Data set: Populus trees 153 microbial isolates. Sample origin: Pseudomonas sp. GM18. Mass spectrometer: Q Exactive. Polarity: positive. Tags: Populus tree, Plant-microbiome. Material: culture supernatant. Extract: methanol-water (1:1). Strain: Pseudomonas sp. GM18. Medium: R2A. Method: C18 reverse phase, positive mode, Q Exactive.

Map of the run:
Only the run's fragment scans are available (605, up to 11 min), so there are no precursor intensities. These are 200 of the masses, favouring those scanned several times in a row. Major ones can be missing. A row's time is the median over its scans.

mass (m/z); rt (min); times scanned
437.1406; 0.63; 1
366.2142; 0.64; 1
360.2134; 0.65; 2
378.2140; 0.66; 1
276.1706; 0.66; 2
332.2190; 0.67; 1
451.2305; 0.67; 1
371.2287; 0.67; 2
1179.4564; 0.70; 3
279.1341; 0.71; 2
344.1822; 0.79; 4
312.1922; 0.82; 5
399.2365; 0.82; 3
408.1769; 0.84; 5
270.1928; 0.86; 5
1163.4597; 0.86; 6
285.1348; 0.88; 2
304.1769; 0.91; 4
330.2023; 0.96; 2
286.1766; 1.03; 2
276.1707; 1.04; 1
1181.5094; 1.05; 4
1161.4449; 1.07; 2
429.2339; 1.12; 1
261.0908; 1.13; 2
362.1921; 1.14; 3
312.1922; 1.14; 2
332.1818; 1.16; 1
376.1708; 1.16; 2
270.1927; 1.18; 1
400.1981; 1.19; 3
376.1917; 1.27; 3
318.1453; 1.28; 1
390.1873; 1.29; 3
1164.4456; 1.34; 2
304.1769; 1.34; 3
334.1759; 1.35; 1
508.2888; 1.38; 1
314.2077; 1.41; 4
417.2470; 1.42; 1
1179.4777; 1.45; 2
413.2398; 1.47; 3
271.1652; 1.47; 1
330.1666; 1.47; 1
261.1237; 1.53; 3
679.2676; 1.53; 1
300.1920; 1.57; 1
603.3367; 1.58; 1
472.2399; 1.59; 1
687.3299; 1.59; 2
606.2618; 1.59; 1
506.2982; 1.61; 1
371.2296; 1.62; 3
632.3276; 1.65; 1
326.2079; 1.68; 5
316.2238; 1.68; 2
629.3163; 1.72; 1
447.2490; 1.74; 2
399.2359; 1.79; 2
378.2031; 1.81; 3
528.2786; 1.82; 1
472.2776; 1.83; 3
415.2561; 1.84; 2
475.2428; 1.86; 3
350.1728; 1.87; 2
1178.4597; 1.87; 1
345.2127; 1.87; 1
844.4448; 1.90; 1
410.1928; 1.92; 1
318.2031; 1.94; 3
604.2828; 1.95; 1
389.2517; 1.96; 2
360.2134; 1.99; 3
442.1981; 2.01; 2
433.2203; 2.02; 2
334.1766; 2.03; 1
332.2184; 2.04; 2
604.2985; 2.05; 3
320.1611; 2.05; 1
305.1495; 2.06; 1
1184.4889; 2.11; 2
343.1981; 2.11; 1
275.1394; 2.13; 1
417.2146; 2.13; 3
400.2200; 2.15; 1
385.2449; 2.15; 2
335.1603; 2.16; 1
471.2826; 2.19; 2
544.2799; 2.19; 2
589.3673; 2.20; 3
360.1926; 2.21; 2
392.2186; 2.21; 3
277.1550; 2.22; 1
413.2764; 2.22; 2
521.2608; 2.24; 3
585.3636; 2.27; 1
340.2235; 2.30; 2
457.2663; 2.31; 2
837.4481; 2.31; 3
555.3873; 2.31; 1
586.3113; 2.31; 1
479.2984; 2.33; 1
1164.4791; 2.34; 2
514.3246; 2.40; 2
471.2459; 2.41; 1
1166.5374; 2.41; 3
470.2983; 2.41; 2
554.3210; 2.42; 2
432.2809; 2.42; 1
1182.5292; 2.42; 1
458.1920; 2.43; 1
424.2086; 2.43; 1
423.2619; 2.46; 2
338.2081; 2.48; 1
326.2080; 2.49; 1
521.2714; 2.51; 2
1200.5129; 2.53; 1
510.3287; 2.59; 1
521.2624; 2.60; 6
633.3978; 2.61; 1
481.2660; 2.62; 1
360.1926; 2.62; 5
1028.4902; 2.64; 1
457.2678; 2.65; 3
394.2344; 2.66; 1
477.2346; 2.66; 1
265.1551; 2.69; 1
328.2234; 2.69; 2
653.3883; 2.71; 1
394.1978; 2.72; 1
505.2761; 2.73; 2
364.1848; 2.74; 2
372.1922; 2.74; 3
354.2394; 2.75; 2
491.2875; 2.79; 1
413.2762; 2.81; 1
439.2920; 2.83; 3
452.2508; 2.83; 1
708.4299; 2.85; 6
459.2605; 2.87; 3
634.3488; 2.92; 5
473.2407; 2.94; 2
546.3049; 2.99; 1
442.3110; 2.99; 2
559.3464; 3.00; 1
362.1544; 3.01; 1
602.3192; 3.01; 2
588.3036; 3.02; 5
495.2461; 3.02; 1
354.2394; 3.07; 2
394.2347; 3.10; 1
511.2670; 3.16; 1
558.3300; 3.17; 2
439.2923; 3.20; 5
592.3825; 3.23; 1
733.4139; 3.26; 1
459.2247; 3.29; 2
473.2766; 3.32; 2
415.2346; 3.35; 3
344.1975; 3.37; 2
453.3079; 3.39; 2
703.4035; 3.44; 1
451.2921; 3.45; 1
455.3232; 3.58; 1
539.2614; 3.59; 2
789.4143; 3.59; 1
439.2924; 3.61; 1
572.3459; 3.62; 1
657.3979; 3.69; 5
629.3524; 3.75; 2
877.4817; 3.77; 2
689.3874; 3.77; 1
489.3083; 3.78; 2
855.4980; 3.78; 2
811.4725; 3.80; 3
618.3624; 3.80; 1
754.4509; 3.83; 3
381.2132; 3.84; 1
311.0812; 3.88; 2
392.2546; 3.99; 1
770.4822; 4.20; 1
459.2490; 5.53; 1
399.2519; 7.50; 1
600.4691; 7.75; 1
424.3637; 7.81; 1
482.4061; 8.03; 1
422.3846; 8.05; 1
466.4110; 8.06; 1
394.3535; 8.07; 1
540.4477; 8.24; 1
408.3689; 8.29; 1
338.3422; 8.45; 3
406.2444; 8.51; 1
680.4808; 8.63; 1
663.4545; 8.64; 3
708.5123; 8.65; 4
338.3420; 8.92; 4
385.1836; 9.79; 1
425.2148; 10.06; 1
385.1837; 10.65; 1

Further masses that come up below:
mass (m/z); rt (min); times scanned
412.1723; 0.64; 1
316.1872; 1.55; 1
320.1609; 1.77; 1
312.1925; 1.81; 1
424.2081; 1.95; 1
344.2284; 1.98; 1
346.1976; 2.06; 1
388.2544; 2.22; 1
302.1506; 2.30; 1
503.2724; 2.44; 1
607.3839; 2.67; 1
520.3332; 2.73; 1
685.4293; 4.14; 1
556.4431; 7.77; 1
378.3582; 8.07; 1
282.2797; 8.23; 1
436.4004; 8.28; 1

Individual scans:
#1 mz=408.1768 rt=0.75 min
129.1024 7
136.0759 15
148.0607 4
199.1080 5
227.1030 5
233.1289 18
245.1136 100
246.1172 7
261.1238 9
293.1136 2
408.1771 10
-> Likely Tyr-Pro-Glu, NC(Cc1ccc(O)cc1)C(=O)N1CCCC1C(=O)NC(CCC(=O)O)C(=O)O or a close isomer (C19H25N3O7, [M+H]+). Confidence 0.76.
Peaks: m/z 408.1771 C19H26N3O7+ precursor | m/z 261.1238 C14H17N2O3+ | m/z 245.1136 C10H17N2O5+ | m/z 233.1289 C13H17N2O2+ | m/z 227.1030 C10H15N2O4+ | m/z 199.1080 C9H15N2O3+ | m/z 148.0607 C5H10NO4+ | m/z 136.0759 C8H10NO+

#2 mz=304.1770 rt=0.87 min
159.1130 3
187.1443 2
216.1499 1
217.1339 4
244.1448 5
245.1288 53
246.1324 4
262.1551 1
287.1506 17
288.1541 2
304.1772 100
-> Likely N=C(N)NCCCC1NC(=O)C(Cc2ccccc2)NC1=O or a close isomer (C15H21N5O2, [M+H]+). Confidence 0.74.
Peaks: m/z 304.1772 C15H22N5O2+ precursor | m/z 287.1506 C15H19N4O2+ (NH3 lost) | m/z 245.1288 C14H17N2O2+ (CH5N3 lost) | m/z 244.1448 C14H18N3O+ (CH4N2O lost) | m/z 217.1339 C13H17N2O+ (C2H5N3O lost) | m/z 159.1130 C7H15N2O2+

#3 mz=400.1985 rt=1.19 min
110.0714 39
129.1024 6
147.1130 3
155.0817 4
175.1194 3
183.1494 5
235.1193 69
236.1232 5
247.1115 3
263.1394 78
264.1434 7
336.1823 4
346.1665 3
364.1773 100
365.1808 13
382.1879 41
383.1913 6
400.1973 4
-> Tentatively NC(Cc1cnc[nH]1)C(=O)N1CCCC1C(=O)NC(Cc1ccccc1)C(=O)O or a related isomer (C20H25N5O4, [M+H]+). Confidence 0.63.
Peaks: m/z 400.1973 C20H26N5O4+ precursor | m/z 382.1879 C20H24N5O3+ (H2O lost) | m/z 364.1773 C20H22N5O2+ (2 H2O lost) | m/z 336.1823 C19H22N5O+ (CH2O2 + H2O lost) | m/z 263.1394 C14H19N2O3+ | m/z 235.1193 C11H15N4O2+ | m/z 183.1494 C10H19N2O+ | m/z 110.0714 C5H8N3+

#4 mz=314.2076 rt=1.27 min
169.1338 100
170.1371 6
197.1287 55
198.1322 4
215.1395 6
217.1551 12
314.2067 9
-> Likely Pro-Val-Val, CC(C)C(NC(=O)C(NC(=O)C1CCCN1)C(C)C)C(=O)O or a close isomer (C15H27N3O4, [M+H]+). Confidence 0.79.
Peaks: m/z 314.2067 C15H28N3O4+ precursor | m/z 217.1551 C10H21N2O3+ (C5H7NO lost) | m/z 215.1395 C10H19N2O3+ (C5H9NO lost) | m/z 197.1287 C10H17N2O2+ | m/z 169.1338 C9H17N2O+

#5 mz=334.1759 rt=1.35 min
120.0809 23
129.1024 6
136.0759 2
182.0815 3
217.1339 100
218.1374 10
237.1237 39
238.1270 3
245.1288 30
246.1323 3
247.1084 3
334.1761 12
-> Tentatively Pro-Phe-Ala, CC(NC(=O)C(Cc1ccccc1)NC(=O)C1CCCN1)C(=O)O or a related isomer (C17H23N3O4, [M+H]+). Confidence 0.52. Likely class: Polypeptides.
Candidates for C17H23N3O4 [M+H]+, with the chance of each: Pro-Phe-Ala, CC(NC(=O)C(Cc1ccccc1)NC(=O)C1CCCN1)C(=O)O: 0.35 | not listed: 0.65
Peaks: m/z 334.1761 C17H24N3O4+ precursor | m/z 245.1288 C14H17N2O2+ (C3H7NO2 lost) | m/z 237.1237 C12H17N2O3+ (C5H7NO lost) | m/z 217.1339 C13H17N2O+ | m/z 120.0809 C8H10N+

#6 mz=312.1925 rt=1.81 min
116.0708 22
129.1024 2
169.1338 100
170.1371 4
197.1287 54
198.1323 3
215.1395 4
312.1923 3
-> Tentatively Pro-Val-Pro, CC(C)C(NC(=O)C1CCCN1)C(=O)N1CCCC1C(=O)O or a related isomer (C15H25N3O4, [M+H]+). Confidence 0.52.
Candidates for C15H25N3O4 [M+H]+, with the chance of each: Pro-Val-Pro, CC(C)C(NC(=O)C1CCCN1)C(=O)N1CCCC1C(=O)O: 0.30 | Val-pro-pro, CC(C)C(N)C(=O)N1CCCC1C(=O)N1CCCC1C(=O)O: 0.11 | not listed: 0.59
Peaks: m/z 312.1923 C15H26N3O4+ precursor | m/z 215.1395 C10H19N2O3+ (C5H7NO lost) | m/z 197.1287 C10H17N2O2+ | m/z 169.1338 C9H17N2O+ | m/z 116.0708 C5H10NO2+

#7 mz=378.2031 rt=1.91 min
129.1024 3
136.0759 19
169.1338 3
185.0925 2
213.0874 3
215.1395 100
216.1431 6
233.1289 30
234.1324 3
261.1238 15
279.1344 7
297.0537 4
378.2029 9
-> Likely Tyr-Pro-Val, CC(C)C(NC(=O)C1CCCN1C(=O)C(N)Cc1ccc(O)cc1)C(=O)O or a close isomer (C19H27N3O5, [M+H]+). Confidence 0.73.
Peaks: m/z 378.2029 C19H28N3O5+ precursor | m/z 279.1344 C14H19N2O4+ (C5H9NO lost) | m/z 261.1238 C14H17N2O3+ | m/z 233.1289 C13H17N2O2+ | m/z 215.1395 C10H19N2O3+ | m/z 136.0759 C8H10NO+

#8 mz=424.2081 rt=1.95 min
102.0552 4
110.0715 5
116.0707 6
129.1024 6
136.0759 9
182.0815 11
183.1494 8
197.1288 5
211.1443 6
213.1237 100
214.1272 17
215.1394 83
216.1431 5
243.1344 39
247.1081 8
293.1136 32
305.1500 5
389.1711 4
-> Tentatively Ile-Tyr-Glu, CCC(C)C(N)C(=O)NC(Cc1ccc(O)cc1)C(=O)NC(CCC(=O)O)C(=O)O or a related isomer (C20H29N3O7, [M+H]+). Confidence 0.52.
Peaks: m/z 305.1500 C16H21N2O4+ | m/z 293.1136 C14H17N2O5+ | m/z 247.1081 C13H15N2O3+ | m/z 243.1344 C11H19N2O4+ | m/z 215.1394 C10H19N2O3+ | m/z 213.1237 C10H17N2O3+ | m/z 211.1443 C11H19N2O2+ | m/z 197.1288 C10H17N2O2+ | m/z 183.1494 C10H19N2O+ | m/z 182.0815 C9H12NO3+ | m/z 136.0759 C8H10NO+ | m/z 116.0707 C5H10NO2+ | m/z 110.0715 C5H8N3+ | m/z 102.0552 C4H8NO2+

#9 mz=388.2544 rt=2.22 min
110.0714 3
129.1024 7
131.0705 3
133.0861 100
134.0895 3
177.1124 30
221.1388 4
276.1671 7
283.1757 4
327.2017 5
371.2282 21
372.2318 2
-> C16H34O9, seen as [M+NH4]+; assigned to Octaethylene glycol, OCCOCCOCCOCCOCCOCCOCCOCCO. Confidence 0.90. Likely class: Organooxygen compounds.
Candidates for C16H34O9 [M+NH4]+, with the chance of each: Octaethylene glycol, OCCOCCOCCOCCOCCOCCOCCOCCO: 0.90 | not listed: 0.10
Peaks: m/z 371.2282 C16H35O9+ (NH3 lost) | m/z 327.2017 C14H31O8+ (piece *OCCOCCOCCOCCOCCOCCOCCO) | m/z 283.1757 C12H27O7+ (piece *OCCOCCOCCOCCOCCOCCO) | m/z 177.1124 C8H17O4+ (piece *CCOCCOCCOCCO) | m/z 133.0861 C6H13O3+ (piece *CCOCCOCCO)

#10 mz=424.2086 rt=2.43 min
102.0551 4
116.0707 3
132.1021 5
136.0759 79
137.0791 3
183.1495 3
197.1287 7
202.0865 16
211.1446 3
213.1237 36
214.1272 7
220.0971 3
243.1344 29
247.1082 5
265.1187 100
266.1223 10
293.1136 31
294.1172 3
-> Tentatively Tyr-Leu-Glu, CC(C)CC(NC(=O)C(N)Cc1ccc(O)cc1)C(=O)NC(CCC(=O)O)C(=O)O or a related isomer (C20H29N3O7, [M+H]+). Confidence 0.51.
Peaks: m/z 293.1136 C14H17N2O5+ | m/z 265.1187 C13H17N2O4+ | m/z 247.1082 C13H15N2O3+ | m/z 243.1344 C11H19N2O4+ | m/z 213.1237 C10H17N2O3+ | m/z 202.0865 C12H12NO2+ | m/z 197.1287 C10H17N2O2+ | m/z 136.0759 C8H10NO+ | m/z 132.1021 C6H14NO2+

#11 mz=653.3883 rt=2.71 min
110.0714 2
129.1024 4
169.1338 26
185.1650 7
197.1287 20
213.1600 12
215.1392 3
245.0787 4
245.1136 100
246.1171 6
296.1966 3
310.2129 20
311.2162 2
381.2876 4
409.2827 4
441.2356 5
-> Tentatively CC(C)CC(NC(=O)C(N)C(C)C)C(=O)N1CCCC1C(=O)NC(C(=O)N1CCCC1C(=O)NC(CCC(=O)O)C(=O)O)C(C)C or a related isomer (C31H52N6O9, [M+H]+). Confidence 0.57.
Peaks: m/z 441.2356 C20H33N4O7+ | m/z 310.2129 C16H28N3O3+ | m/z 245.1136 C10H17N2O5+ | m/z 213.1600 C11H21N2O2+ | m/z 197.1287 C10H17N2O2+ | m/z 185.1650 C10H21N2O+ | m/z 169.1338 C9H17N2O+

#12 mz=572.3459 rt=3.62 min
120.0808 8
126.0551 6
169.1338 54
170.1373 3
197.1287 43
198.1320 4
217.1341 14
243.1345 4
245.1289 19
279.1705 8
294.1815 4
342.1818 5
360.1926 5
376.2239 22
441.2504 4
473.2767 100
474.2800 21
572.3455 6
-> Tentatively CC(C)CC(NC(=O)C(Cc1ccccc1)NC(=O)C1CCCN1C(=O)C1CCCN1C(=O)C(N)C(C)C)C(=O)O or a related isomer (C30H45N5O6, [M+H]+). Confidence 0.57.
Peaks: m/z 572.3455 C30H46N5O6+ precursor | m/z 473.2767 C25H37N4O5+ (C5H9NO lost) | m/z 376.2239 C20H30N3O4+ | m/z 360.1926 C19H26N3O4+ | m/z 342.1818 C19H24N3O3+ | m/z 294.1815 C15H24N3O3+ | m/z 279.1705 C15H23N2O3+ | m/z 245.1289 C14H17N2O2+ | m/z 217.1341 C13H17N2O+ | m/z 197.1287 C10H17N2O2+ | m/z 169.1338 C9H17N2O+ | m/z 126.0551 C6H8NO2+ | m/z 120.0808 C8H10N+

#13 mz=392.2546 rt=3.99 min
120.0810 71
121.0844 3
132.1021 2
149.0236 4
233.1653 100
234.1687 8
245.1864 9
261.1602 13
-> Tentatively Phe-Leu-Leu, CC(C)CC(NC(=O)C(CC(C)C)NC(=O)C(N)Cc1ccccc1)C(=O)O or a related isomer (C21H33N3O4, [M+H]+). Confidence 0.53.
Candidates for C21H33N3O4 [M+H]+, with the chance of each: Phe-Leu-Leu, CC(C)CC(NC(=O)C(CC(C)C)NC(=O)C(N)Cc1ccccc1)C(=O)O: 0.34 | Phe-Leu-Ile, CCC(C)C(NC(=O)C(CC(C)C)NC(=O)C(N)Cc1ccccc1)C(=O)O: 0.14 | Phe-Ile-Leu, CCC(C)C(NC(=O)C(N)Cc1ccccc1)C(=O)NC(CC(C)C)C(=O)O: 0.08 | Phe-Ile-Ile, CCC(C)C(NC(=O)C(NC(=O)C(N)Cc1ccccc1)C(C)CC)C(=O)O: 0.05 | not listed: 0.39
Peaks: m/z 261.1602 C15H21N2O2+ | m/z 245.1864 C12H25N2O3+ | m/z 233.1653 C14H21N2O+ | m/z 120.0810 C8H10N+

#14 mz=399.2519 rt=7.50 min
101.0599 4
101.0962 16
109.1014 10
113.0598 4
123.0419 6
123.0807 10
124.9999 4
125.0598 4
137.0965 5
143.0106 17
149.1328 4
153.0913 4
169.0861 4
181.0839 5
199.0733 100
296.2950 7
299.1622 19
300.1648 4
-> Likely Tri(butoxyethyl)phosphate, CCCCOCCOP(=O)(OCCOCCCC)OCCOCCCC (C18H39O7P, [M+H]+). Confidence 0.89.
Candidates for C18H39O7P [M+H]+, with the chance of each: Tri(butoxyethyl)phosphate, CCCCOCCOP(=O)(OCCOCCCC)OCCOCCCC: 0.89 | not listed: 0.11
Peaks: m/z 299.1622 C12H28O6P+ (piece *OP(=O)(OCCOCCCC)OCCOCCCC) | m/z 199.0733 C6H16O5P+ | m/z 169.0861 C9H13O3+ | m/z 153.0913 C9H13O2+ | m/z 149.1328 C11H17+ | m/z 143.0106 C2H8O5P+ | m/z 137.0965 C9H13O+ | m/z 124.9999 C2H6O4P+ | m/z 123.0807 C8H11O+ | m/z 113.0598 C6H9O2+ | m/z 109.1014 C8H13+ | m/z 101.0962 C6H13O+ (piece *CCOCCCC) | m/z 101.0599 C5H9O2+

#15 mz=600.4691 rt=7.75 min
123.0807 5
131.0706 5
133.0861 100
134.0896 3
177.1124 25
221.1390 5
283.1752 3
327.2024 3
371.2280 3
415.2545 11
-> Likely Polidocanol, CCCCCCCCCCCCOCCOCCOCCOCCOCCOCCOCCOCCOCCO or a close isomer (C30H62O10, [M+NH4]+). Confidence 0.76. Likely class: Organooxygen compounds.
Peaks: m/z 415.2545 C18H39O10+ | m/z 221.1390 C10H21O5+ | m/z 177.1124 C8H17O4+ | m/z 133.0861 C6H13O3+ | m/z 131.0706 C6H11O3+ | m/z 123.0807 C8H11O+

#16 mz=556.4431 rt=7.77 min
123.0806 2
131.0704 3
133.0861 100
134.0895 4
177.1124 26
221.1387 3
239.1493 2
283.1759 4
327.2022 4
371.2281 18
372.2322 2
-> Tentatively Octaethylene glycol monododecyl ether, CCCCCCCCCCCCOCCOCCOCCOCCOCCOCCOCCOCCO or a related isomer (C28H58O9, [M+NH4]+). Confidence 0.68.
Peaks: m/z 371.2281 C16H35O9+ | m/z 327.2022 C14H31O8+ | m/z 177.1124 C8H17O4+ | m/z 133.0861 C6H13O3+

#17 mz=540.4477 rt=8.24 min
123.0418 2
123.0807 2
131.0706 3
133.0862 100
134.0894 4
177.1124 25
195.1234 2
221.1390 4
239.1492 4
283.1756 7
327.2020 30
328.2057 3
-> Tentatively CCCCCCCCCCCCCCOCCOCCOCCOCCOCCOCCOCCO or a related isomer (C28H58O8, [M+NH4]+). Confidence 0.51. Likely class: Organooxygen compounds.
Peaks: m/z 327.2020 C14H31O8+ | m/z 283.1756 C12H27O7+ | m/z 239.1492 C10H23O6+

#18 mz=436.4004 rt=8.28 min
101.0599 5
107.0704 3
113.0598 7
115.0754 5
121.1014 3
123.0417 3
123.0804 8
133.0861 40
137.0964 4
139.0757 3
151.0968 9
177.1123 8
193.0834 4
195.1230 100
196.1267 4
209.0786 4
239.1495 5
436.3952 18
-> Tentatively 2-[2-[2-(2-hexadecoxyethoxy)ethoxy]ethoxy]ethanol, CCCCCCCCCCCCCCCCOCCOCCOCCOCCO or a related isomer (C24H50O5, [M+NH4]+). Confidence 0.68.
Peaks: m/z 436.3952 C24H54NO5+ precursor | m/z 195.1230 C8H19O5+ | m/z 151.0968 C6H15O4+ | m/z 137.0964 C9H13O+ | m/z 123.0804 C8H11O+ | m/z 115.0754 C6H11O2+ | m/z 113.0598 C6H9O2+ | m/z 101.0599 C5H9O2+

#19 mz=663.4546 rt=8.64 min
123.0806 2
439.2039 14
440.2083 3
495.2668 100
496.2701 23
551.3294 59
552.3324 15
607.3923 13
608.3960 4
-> Likely Tris(2,4-di-tert-butylphenyl)phosphate, CC(C)(C)c1ccc(OP(=O)(Oc2ccc(C(C)(C)C)cc2C(C)(C)C)Oc2ccc(C(C)(C)C)cc2C(C)(C)C)c(C(C)(C)C)c1 (C42H63O4P, [M+H]+). Confidence 0.84. Likely class: Organic phosphoric acids and derivatives.
Candidates for C42H63O4P [M+H]+, with the chance of each: Tris(2,4-di-tert-butylphenyl)phosphate, CC(C)(C)c1ccc(OP(=O)(Oc2ccc(C(C)(C)C)cc2C(C)(C)C)Oc2ccc(C(C)(C)C)cc2C(C)(C)C)c(C(C)(C)C)c1: 0.84 | not listed: 0.16
Peaks: m/z 607.3923 C38H56O4P+ (C4H8 lost) | m/z 551.3294 C34H48O4P+ | m/z 495.2668 C30H40O4P+ | m/z 439.2039 C26H32O4P+

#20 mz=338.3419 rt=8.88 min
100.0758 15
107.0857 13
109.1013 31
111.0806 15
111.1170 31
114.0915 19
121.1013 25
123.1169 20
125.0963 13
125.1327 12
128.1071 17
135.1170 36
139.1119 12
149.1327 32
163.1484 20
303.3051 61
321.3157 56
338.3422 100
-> Lipid FA 22:1 amide (C22H43NO, [M+H]+), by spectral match.
Peaks: m/z 338.3422 C22H44NO+ precursor | m/z 321.3157 C22H41O+ (NH3 lost) | m/z 303.3051 C22H39+ (H2O + NH3 lost) | m/z 163.1484 C12H19+ | m/z 149.1327 C11H17+ | m/z 139.1119 C9H15O+ | m/z 135.1170 C10H15+ | m/z 128.1071 C7H14NO+ | m/z 125.1327 C9H17+ | m/z 123.1169 C9H15+ | m/z 121.1013 C9H13+ | m/z 114.0915 C6H12NO+ | m/z 111.1170 C8H15+ | m/z 109.1013 C8H13+

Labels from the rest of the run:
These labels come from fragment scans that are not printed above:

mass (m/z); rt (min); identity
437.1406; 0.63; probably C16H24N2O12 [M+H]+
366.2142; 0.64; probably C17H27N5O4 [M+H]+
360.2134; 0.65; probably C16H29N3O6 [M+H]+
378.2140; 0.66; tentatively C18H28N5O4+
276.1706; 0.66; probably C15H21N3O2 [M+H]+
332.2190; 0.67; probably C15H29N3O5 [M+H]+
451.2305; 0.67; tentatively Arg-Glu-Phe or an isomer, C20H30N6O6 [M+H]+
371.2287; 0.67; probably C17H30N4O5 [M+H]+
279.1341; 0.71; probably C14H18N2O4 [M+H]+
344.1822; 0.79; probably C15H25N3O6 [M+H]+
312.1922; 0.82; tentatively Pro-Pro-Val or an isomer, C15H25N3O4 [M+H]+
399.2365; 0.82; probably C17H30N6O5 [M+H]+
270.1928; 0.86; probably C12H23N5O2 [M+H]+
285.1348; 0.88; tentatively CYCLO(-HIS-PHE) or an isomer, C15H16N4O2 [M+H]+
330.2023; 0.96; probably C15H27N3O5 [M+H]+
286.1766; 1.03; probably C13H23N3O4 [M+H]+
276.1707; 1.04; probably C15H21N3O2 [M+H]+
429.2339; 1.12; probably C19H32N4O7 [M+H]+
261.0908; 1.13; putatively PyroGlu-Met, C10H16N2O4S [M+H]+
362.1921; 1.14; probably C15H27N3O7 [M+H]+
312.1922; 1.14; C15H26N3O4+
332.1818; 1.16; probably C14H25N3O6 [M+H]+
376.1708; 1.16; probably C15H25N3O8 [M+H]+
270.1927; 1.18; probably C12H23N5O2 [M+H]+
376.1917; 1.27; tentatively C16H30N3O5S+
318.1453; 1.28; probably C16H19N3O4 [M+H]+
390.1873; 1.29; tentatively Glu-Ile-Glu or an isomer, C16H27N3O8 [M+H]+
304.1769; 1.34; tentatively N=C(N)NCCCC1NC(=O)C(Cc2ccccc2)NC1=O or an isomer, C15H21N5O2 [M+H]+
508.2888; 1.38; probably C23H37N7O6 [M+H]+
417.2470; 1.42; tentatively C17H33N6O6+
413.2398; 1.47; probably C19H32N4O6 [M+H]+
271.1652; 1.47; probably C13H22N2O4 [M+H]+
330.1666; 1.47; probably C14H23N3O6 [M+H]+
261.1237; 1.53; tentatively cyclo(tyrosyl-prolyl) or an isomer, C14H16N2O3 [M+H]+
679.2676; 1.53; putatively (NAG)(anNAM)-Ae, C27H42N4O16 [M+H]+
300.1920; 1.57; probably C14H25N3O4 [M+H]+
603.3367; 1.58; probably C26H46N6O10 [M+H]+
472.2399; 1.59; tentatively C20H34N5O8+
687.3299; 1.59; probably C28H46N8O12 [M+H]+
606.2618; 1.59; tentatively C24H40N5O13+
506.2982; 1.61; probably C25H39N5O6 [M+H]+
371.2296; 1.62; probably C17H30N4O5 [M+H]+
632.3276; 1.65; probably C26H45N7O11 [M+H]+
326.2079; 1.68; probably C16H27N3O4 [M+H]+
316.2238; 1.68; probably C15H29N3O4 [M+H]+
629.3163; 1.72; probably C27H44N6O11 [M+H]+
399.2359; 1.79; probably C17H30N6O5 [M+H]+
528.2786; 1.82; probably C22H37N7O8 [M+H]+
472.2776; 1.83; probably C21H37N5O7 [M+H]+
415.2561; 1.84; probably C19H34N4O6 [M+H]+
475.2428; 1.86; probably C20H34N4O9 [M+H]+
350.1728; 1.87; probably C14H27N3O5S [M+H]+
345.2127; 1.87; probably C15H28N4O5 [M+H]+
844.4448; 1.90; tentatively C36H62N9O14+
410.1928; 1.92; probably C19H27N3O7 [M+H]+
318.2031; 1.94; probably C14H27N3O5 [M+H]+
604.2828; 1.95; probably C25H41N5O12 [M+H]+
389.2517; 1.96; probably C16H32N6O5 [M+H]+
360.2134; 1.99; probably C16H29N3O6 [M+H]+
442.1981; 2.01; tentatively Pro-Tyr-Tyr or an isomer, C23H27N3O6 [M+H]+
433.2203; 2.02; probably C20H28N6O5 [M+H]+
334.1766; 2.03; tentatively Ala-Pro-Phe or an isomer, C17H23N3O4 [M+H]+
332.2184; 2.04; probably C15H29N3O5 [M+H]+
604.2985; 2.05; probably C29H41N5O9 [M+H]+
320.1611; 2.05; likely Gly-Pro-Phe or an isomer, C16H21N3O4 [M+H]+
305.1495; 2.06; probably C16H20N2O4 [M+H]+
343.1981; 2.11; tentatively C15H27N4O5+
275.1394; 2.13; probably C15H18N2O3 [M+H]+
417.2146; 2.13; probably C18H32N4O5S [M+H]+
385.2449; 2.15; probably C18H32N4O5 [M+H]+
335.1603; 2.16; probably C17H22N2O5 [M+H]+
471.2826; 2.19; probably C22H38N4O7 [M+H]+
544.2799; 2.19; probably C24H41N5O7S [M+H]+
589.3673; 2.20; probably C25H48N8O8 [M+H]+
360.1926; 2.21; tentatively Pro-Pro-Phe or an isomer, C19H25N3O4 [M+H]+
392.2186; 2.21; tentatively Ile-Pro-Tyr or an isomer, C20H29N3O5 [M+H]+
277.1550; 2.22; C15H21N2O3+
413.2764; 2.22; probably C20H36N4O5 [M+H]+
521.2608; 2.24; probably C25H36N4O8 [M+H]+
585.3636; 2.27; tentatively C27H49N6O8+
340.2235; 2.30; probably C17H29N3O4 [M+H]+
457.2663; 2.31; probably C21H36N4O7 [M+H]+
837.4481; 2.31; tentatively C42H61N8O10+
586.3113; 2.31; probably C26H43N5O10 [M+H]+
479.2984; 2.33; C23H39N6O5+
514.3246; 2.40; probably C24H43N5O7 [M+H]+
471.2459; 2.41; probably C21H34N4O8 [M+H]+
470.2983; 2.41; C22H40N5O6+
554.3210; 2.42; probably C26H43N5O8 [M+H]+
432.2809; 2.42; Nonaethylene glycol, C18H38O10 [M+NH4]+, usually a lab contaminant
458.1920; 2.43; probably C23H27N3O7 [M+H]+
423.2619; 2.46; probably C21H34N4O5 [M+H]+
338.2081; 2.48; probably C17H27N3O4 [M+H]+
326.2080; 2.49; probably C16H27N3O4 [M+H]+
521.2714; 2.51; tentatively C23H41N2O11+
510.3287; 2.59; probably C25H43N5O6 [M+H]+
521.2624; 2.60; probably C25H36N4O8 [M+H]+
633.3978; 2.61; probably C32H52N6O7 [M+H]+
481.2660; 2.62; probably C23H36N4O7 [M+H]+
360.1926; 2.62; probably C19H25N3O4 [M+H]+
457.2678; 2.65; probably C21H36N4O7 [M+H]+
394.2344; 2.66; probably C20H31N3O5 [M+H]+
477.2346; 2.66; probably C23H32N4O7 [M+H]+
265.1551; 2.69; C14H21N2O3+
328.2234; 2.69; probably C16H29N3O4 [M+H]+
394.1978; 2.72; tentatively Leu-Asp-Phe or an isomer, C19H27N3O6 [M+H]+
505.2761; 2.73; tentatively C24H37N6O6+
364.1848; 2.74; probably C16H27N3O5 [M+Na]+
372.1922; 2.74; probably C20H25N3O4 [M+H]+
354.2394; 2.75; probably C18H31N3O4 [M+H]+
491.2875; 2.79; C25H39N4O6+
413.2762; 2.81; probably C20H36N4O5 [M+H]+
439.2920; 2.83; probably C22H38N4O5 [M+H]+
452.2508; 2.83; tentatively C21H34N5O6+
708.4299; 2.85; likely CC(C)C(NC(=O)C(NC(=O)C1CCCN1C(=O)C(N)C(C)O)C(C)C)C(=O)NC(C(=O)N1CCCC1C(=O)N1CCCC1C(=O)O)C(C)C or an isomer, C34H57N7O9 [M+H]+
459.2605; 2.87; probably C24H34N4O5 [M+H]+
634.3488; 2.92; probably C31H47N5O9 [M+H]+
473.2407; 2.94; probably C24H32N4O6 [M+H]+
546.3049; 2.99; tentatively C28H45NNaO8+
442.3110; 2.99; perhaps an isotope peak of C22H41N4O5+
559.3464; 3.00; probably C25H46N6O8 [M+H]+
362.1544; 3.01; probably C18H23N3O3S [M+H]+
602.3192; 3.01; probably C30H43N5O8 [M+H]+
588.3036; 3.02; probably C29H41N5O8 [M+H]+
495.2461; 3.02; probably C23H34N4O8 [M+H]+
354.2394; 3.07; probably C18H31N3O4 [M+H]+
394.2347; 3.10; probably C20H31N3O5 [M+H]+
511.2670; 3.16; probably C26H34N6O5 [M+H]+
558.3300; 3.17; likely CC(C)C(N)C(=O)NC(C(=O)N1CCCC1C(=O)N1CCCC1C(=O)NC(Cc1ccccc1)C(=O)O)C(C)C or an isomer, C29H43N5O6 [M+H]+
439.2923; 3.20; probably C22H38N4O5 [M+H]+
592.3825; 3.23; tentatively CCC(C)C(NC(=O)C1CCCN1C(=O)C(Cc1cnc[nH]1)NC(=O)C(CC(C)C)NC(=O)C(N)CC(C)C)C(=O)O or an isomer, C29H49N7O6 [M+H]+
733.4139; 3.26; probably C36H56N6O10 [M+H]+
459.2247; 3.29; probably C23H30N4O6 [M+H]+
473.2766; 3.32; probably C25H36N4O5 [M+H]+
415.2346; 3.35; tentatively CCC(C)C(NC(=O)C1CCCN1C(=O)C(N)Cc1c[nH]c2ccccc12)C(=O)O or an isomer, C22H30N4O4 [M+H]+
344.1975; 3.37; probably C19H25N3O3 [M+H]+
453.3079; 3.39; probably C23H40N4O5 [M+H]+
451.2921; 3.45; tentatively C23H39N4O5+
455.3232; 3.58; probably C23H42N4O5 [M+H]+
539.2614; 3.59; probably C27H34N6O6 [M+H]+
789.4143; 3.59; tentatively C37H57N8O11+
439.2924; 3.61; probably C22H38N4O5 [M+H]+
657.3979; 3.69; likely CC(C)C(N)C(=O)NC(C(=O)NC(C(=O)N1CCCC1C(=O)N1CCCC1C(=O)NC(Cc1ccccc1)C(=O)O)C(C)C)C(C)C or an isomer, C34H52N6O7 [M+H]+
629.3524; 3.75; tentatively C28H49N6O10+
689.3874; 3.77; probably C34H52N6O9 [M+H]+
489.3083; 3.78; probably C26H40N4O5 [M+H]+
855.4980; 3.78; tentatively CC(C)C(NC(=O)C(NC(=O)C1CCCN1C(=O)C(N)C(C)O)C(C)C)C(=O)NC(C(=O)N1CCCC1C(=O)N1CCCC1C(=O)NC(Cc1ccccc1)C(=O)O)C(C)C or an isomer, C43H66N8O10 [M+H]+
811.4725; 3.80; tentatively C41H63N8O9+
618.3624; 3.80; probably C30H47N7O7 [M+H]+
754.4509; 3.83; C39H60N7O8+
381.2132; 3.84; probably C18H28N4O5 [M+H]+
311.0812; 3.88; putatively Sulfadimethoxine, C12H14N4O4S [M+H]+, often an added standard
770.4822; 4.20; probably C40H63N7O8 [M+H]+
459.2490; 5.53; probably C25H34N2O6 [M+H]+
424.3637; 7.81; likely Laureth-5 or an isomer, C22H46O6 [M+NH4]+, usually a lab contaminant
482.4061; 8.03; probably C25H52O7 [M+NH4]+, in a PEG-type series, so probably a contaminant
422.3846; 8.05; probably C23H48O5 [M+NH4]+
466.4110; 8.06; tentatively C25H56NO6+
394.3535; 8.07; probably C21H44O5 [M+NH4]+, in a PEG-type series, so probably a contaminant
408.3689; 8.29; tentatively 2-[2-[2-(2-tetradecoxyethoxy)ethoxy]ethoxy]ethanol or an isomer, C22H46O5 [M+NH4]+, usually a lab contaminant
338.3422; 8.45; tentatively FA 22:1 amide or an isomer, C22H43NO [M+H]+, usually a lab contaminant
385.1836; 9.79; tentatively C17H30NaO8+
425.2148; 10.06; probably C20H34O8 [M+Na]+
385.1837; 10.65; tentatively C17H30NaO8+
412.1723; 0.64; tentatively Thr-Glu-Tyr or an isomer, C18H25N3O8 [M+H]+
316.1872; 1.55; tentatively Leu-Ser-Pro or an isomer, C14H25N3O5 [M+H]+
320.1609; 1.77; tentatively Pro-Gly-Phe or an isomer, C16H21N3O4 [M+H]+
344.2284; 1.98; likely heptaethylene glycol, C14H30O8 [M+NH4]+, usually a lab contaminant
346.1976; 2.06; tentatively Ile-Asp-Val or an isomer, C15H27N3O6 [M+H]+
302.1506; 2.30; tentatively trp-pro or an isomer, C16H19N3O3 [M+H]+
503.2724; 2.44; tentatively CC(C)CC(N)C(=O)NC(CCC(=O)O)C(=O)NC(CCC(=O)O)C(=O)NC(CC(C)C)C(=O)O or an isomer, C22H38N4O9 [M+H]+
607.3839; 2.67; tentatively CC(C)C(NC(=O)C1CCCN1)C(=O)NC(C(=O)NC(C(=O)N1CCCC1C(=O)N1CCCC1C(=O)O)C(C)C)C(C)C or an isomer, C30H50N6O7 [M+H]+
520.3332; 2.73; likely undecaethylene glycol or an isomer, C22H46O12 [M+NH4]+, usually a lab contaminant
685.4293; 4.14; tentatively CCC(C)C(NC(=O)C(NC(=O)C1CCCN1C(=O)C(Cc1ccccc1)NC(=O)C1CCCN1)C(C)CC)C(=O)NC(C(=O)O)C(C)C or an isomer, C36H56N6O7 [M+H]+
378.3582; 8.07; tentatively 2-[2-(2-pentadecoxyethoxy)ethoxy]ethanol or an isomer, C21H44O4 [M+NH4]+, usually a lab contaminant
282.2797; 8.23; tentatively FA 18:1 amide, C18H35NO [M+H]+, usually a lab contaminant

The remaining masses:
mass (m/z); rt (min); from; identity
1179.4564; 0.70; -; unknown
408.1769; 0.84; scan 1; likely Tyr-Pro-Glu or an isomer, C19H25N3O7 [M+H]+
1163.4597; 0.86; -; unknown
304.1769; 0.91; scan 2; likely N=C(N)NCCCC1NC(=O)C(Cc2ccccc2)NC1=O or an isomer, C15H21N5O2 [M+H]+
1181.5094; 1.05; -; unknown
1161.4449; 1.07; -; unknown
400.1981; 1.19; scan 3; tentatively NC(Cc1cnc[nH]1)C(=O)N1CCCC1C(=O)NC(Cc1ccccc1)C(=O)O or an isomer, C20H25N5O4 [M+H]+
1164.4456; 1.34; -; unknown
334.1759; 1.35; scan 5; tentatively Pro-Phe-Ala or an isomer, C17H23N3O4 [M+H]+
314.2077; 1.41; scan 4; likely Pro-Val-Val or an isomer, C15H27N3O4 [M+H]+
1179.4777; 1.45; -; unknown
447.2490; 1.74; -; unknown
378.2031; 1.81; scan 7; likely Tyr-Pro-Val or an isomer, C19H27N3O5 [M+H]+
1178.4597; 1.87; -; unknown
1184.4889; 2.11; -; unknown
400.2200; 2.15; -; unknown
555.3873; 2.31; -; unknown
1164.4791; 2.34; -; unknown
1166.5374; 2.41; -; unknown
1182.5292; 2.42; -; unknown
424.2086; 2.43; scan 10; tentatively Tyr-Leu-Glu or an isomer, C20H29N3O7 [M+H]+
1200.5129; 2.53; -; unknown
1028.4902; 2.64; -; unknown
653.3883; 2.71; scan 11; tentatively CC(C)CC(NC(=O)C(N)C(C)C)C(=O)N1CCCC1C(=O)NC(C(=O)N1CCCC1C(=O)NC(CCC(=O)O)C(=O)O)C(C)C or an isomer, C31H52N6O9 [M+H]+
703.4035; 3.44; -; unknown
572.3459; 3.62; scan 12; tentatively CC(C)CC(NC(=O)C(Cc1ccccc1)NC(=O)C1CCCN1C(=O)C1CCCN1C(=O)C(N)C(C)C)C(=O)O or an isomer, C30H45N5O6 [M+H]+
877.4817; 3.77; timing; probably [M+Na]+ of the molecule that gives 855.4980 (C43H66N8O10)
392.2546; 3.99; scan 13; tentatively Phe-Leu-Leu or an isomer, C21H33N3O4 [M+H]+
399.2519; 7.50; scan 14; likely Tri(butoxyethyl)phosphate, C18H39O7P [M+H]+, usually a lab contaminant
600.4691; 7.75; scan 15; likely Polidocanol or an isomer, C30H62O10 [M+NH4]+, usually a lab contaminant
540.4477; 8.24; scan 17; tentatively CCCCCCCCCCCCCCOCCOCCOCCOCCOCCOCCOCCO or an isomer, C28H58O8 [M+NH4]+, usually a lab contaminant
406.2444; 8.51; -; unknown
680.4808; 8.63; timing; probably [M+NH4]+ of the molecule that gives 663.4545 (likely Tris(2,4-di-tert-butylphenyl)phosphate), usually a lab contaminant
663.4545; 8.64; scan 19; likely Tris(2,4-di-tert-butylphenyl)phosphate, C42H63O4P [M+H]+, usually a lab contaminant
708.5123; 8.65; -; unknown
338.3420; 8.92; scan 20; putatively FA 22:1 amide, C22H43NO [M+H]+, usually a lab contaminant
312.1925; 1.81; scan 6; tentatively Pro-Val-Pro or an isomer, C15H25N3O4 [M+H]+
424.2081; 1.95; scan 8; tentatively Ile-Tyr-Glu or an isomer, C20H29N3O7 [M+H]+
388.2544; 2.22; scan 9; Octaethylene glycol, C16H34O9 [M+NH4]+, usually a lab contaminant
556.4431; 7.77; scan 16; tentatively Octaethylene glycol monododecyl ether or an isomer, C28H58O9 [M+NH4]+, usually a lab contaminant
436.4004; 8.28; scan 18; tentatively 2-[2-[2-(2-hexadecoxyethoxy)ethoxy]ethoxy]ethanol or an isomer, C24H50O5 [M+NH4]+, usually a lab contaminant

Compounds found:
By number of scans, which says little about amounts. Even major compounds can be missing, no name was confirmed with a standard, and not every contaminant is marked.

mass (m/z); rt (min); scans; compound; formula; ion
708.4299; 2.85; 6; likely CC(C)C(NC(=O)C(NC(=O)C1CCCN1C(=O)C(N)C(C)O)C(C)C)C(=O)NC(C(=O)N1CCCC1C(=O)N1CCCC1C(=O)O)C(C)C or an isomer; C34H57N7O9; [M+H]+
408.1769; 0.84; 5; likely Tyr-Pro-Glu or an isomer; C19H25N3O7; [M+H]+
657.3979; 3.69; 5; likely CC(C)C(N)C(=O)NC(C(=O)NC(C(=O)N1CCCC1C(=O)N1CCCC1C(=O)NC(Cc1ccccc1)C(=O)O)C(C)C)C(C)C or an isomer; C34H52N6O7; [M+H]+
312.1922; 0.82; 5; tentatively Pro-Pro-Val or an isomer; C15H25N3O4; [M+H]+
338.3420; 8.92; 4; putatively FA 22:1 amide, usually a lab contaminant; C22H43NO; [M+H]+
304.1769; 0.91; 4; likely N=C(N)NCCCC1NC(=O)C(Cc2ccccc2)NC1=O or an isomer; C15H21N5O2; [M+H]+
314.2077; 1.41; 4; likely Pro-Val-Val or an isomer; C15H27N3O4; [M+H]+
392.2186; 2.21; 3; tentatively Ile-Pro-Tyr or an isomer; C20H29N3O5; [M+H]+
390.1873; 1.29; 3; tentatively Glu-Ile-Glu or an isomer; C16H27N3O8; [M+H]+
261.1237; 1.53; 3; tentatively cyclo(tyrosyl-prolyl) or an isomer; C14H16N2O3; [M+H]+
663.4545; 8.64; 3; likely Tris(2,4-di-tert-butylphenyl)phosphate, usually a lab contaminant; C42H63O4P; [M+H]+
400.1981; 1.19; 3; tentatively NC(Cc1cnc[nH]1)C(=O)N1CCCC1C(=O)NC(Cc1ccccc1)C(=O)O or an isomer; C20H25N5O4; [M+H]+
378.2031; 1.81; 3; likely Tyr-Pro-Val or an isomer; C19H27N3O5; [M+H]+
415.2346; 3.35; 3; tentatively CCC(C)C(NC(=O)C1CCCN1C(=O)C(N)Cc1c[nH]c2ccccc12)C(=O)O or an isomer; C22H30N4O4; [M+H]+
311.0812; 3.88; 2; putatively Sulfadimethoxine, often an added standard; C12H14N4O4S; [M+H]+
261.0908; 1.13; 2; putatively PyroGlu-Met; C10H16N2O4S; [M+H]+
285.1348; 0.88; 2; tentatively CYCLO(-HIS-PHE) or an isomer; C15H16N4O2; [M+H]+
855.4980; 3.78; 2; tentatively CC(C)C(NC(=O)C(NC(=O)C1CCCN1C(=O)C(N)C(C)O)C(C)C)C(=O)NC(C(=O)N1CCCC1C(=O)N1CCCC1C(=O)NC(Cc1ccccc1)C(=O)O)C(C)C or an isomer; C43H66N8O10; [M+H]+
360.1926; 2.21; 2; tentatively Pro-Pro-Phe or an isomer; C19H25N3O4; [M+H]+
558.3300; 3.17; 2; likely CC(C)C(N)C(=O)NC(C(=O)N1CCCC1C(=O)N1CCCC1C(=O)NC(Cc1ccccc1)C(=O)O)C(C)C or an isomer; C29H43N5O6; [M+H]+
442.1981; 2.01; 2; tentatively Pro-Tyr-Tyr or an isomer; C23H27N3O6; [M+H]+
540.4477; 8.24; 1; tentatively CCCCCCCCCCCCCCOCCOCCOCCOCCOCCOCCOCCO or an isomer, usually a lab contaminant; C28H58O8; [M+NH4]+
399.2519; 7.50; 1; likely Tri(butoxyethyl)phosphate, usually a lab contaminant; C18H39O7P; [M+H]+
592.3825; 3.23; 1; tentatively CCC(C)C(NC(=O)C1CCCN1C(=O)C(Cc1cnc[nH]1)NC(=O)C(CC(C)C)NC(=O)C(N)CC(C)C)C(=O)O or an isomer; C29H49N7O6; [M+H]+
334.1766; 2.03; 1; tentatively Ala-Pro-Phe or an isomer; C17H23N3O4; [M+H]+
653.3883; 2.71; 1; tentatively CC(C)CC(NC(=O)C(N)C(C)C)C(=O)N1CCCC1C(=O)NC(C(=O)N1CCCC1C(=O)NC(CCC(=O)O)C(=O)O)C(C)C or an isomer; C31H52N6O9; [M+H]+
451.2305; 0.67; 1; tentatively Arg-Glu-Phe or an isomer; C20H30N6O6; [M+H]+
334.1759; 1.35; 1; tentatively Pro-Phe-Ala or an isomer; C17H23N3O4; [M+H]+
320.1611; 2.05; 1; likely Gly-Pro-Phe or an isomer; C16H21N3O4; [M+H]+
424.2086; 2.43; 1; tentatively Tyr-Leu-Glu or an isomer; C20H29N3O7; [M+H]+
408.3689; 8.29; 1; tentatively 2-[2-[2-(2-tetradecoxyethoxy)ethoxy]ethoxy]ethanol or an isomer, usually a lab contaminant; C22H46O5; [M+NH4]+
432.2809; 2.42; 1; Nonaethylene glycol, usually a lab contaminant; C18H38O10; [M+NH4]+
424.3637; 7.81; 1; likely Laureth-5 or an isomer, usually a lab contaminant; C22H46O6; [M+NH4]+
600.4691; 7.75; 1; likely Polidocanol or an isomer, usually a lab contaminant; C30H62O10; [M+NH4]+
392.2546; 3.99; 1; tentatively Phe-Leu-Leu or an isomer; C21H33N3O4; [M+H]+
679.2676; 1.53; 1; putatively (NAG)(anNAM)-Ae; C27H42N4O16; [M+H]+
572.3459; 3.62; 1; tentatively CC(C)CC(NC(=O)C(Cc1ccccc1)NC(=O)C1CCCN1C(=O)C1CCCN1C(=O)C(N)C(C)C)C(=O)O or an isomer; C30H45N5O6; [M+H]+
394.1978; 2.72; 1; tentatively Leu-Asp-Phe or an isomer; C19H27N3O6; [M+H]+
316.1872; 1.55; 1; tentatively Leu-Ser-Pro or an isomer; C14H25N3O5; [M+H]+
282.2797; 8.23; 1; tentatively FA 18:1 amide, usually a lab contaminant; C18H35NO; [M+H]+
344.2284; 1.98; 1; likely heptaethylene glycol, usually a lab contaminant; C14H30O8; [M+NH4]+
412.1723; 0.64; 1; tentatively Thr-Glu-Tyr or an isomer; C18H25N3O8; [M+H]+
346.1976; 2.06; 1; tentatively Ile-Asp-Val or an isomer; C15H27N3O6; [M+H]+
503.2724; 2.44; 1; tentatively CC(C)CC(N)C(=O)NC(CCC(=O)O)C(=O)NC(CCC(=O)O)C(=O)NC(CC(C)C)C(=O)O or an isomer; C22H38N4O9; [M+H]+
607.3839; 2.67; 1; tentatively CC(C)C(NC(=O)C1CCCN1)C(=O)NC(C(=O)NC(C(=O)N1CCCC1C(=O)N1CCCC1C(=O)O)C(C)C)C(C)C or an isomer; C30H50N6O7; [M+H]+
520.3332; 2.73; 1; likely undecaethylene glycol or an isomer, usually a lab contaminant; C22H46O12; [M+NH4]+
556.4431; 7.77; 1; tentatively Octaethylene glycol monododecyl ether or an isomer, usually a lab contaminant; C28H58O9; [M+NH4]+
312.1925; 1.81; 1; tentatively Pro-Val-Pro or an isomer; C15H25N3O4; [M+H]+
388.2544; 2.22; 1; Octaethylene glycol, usually a lab contaminant; C16H34O9; [M+NH4]+
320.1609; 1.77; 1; tentatively Pro-Gly-Phe or an isomer; C16H21N3O4; [M+H]+
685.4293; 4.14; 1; tentatively CCC(C)C(NC(=O)C(NC(=O)C1CCCN1C(=O)C(Cc1ccccc1)NC(=O)C1CCCN1)C(C)CC)C(=O)NC(C(=O)O)C(C)C or an isomer; C36H56N6O7; [M+H]+
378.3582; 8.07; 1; tentatively 2-[2-(2-pentadecoxyethoxy)ethoxy]ethanol or an isomer, usually a lab contaminant; C21H44O4; [M+NH4]+
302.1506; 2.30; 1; tentatively trp-pro or an isomer; C16H19N3O3; [M+H]+
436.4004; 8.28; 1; tentatively 2-[2-[2-(2-hexadecoxyethoxy)ethoxy]ethoxy]ethanol or an isomer, usually a lab contaminant; C24H50O5; [M+NH4]+
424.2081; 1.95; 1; tentatively Ile-Tyr-Glu or an isomer; C20H29N3O7; [M+H]+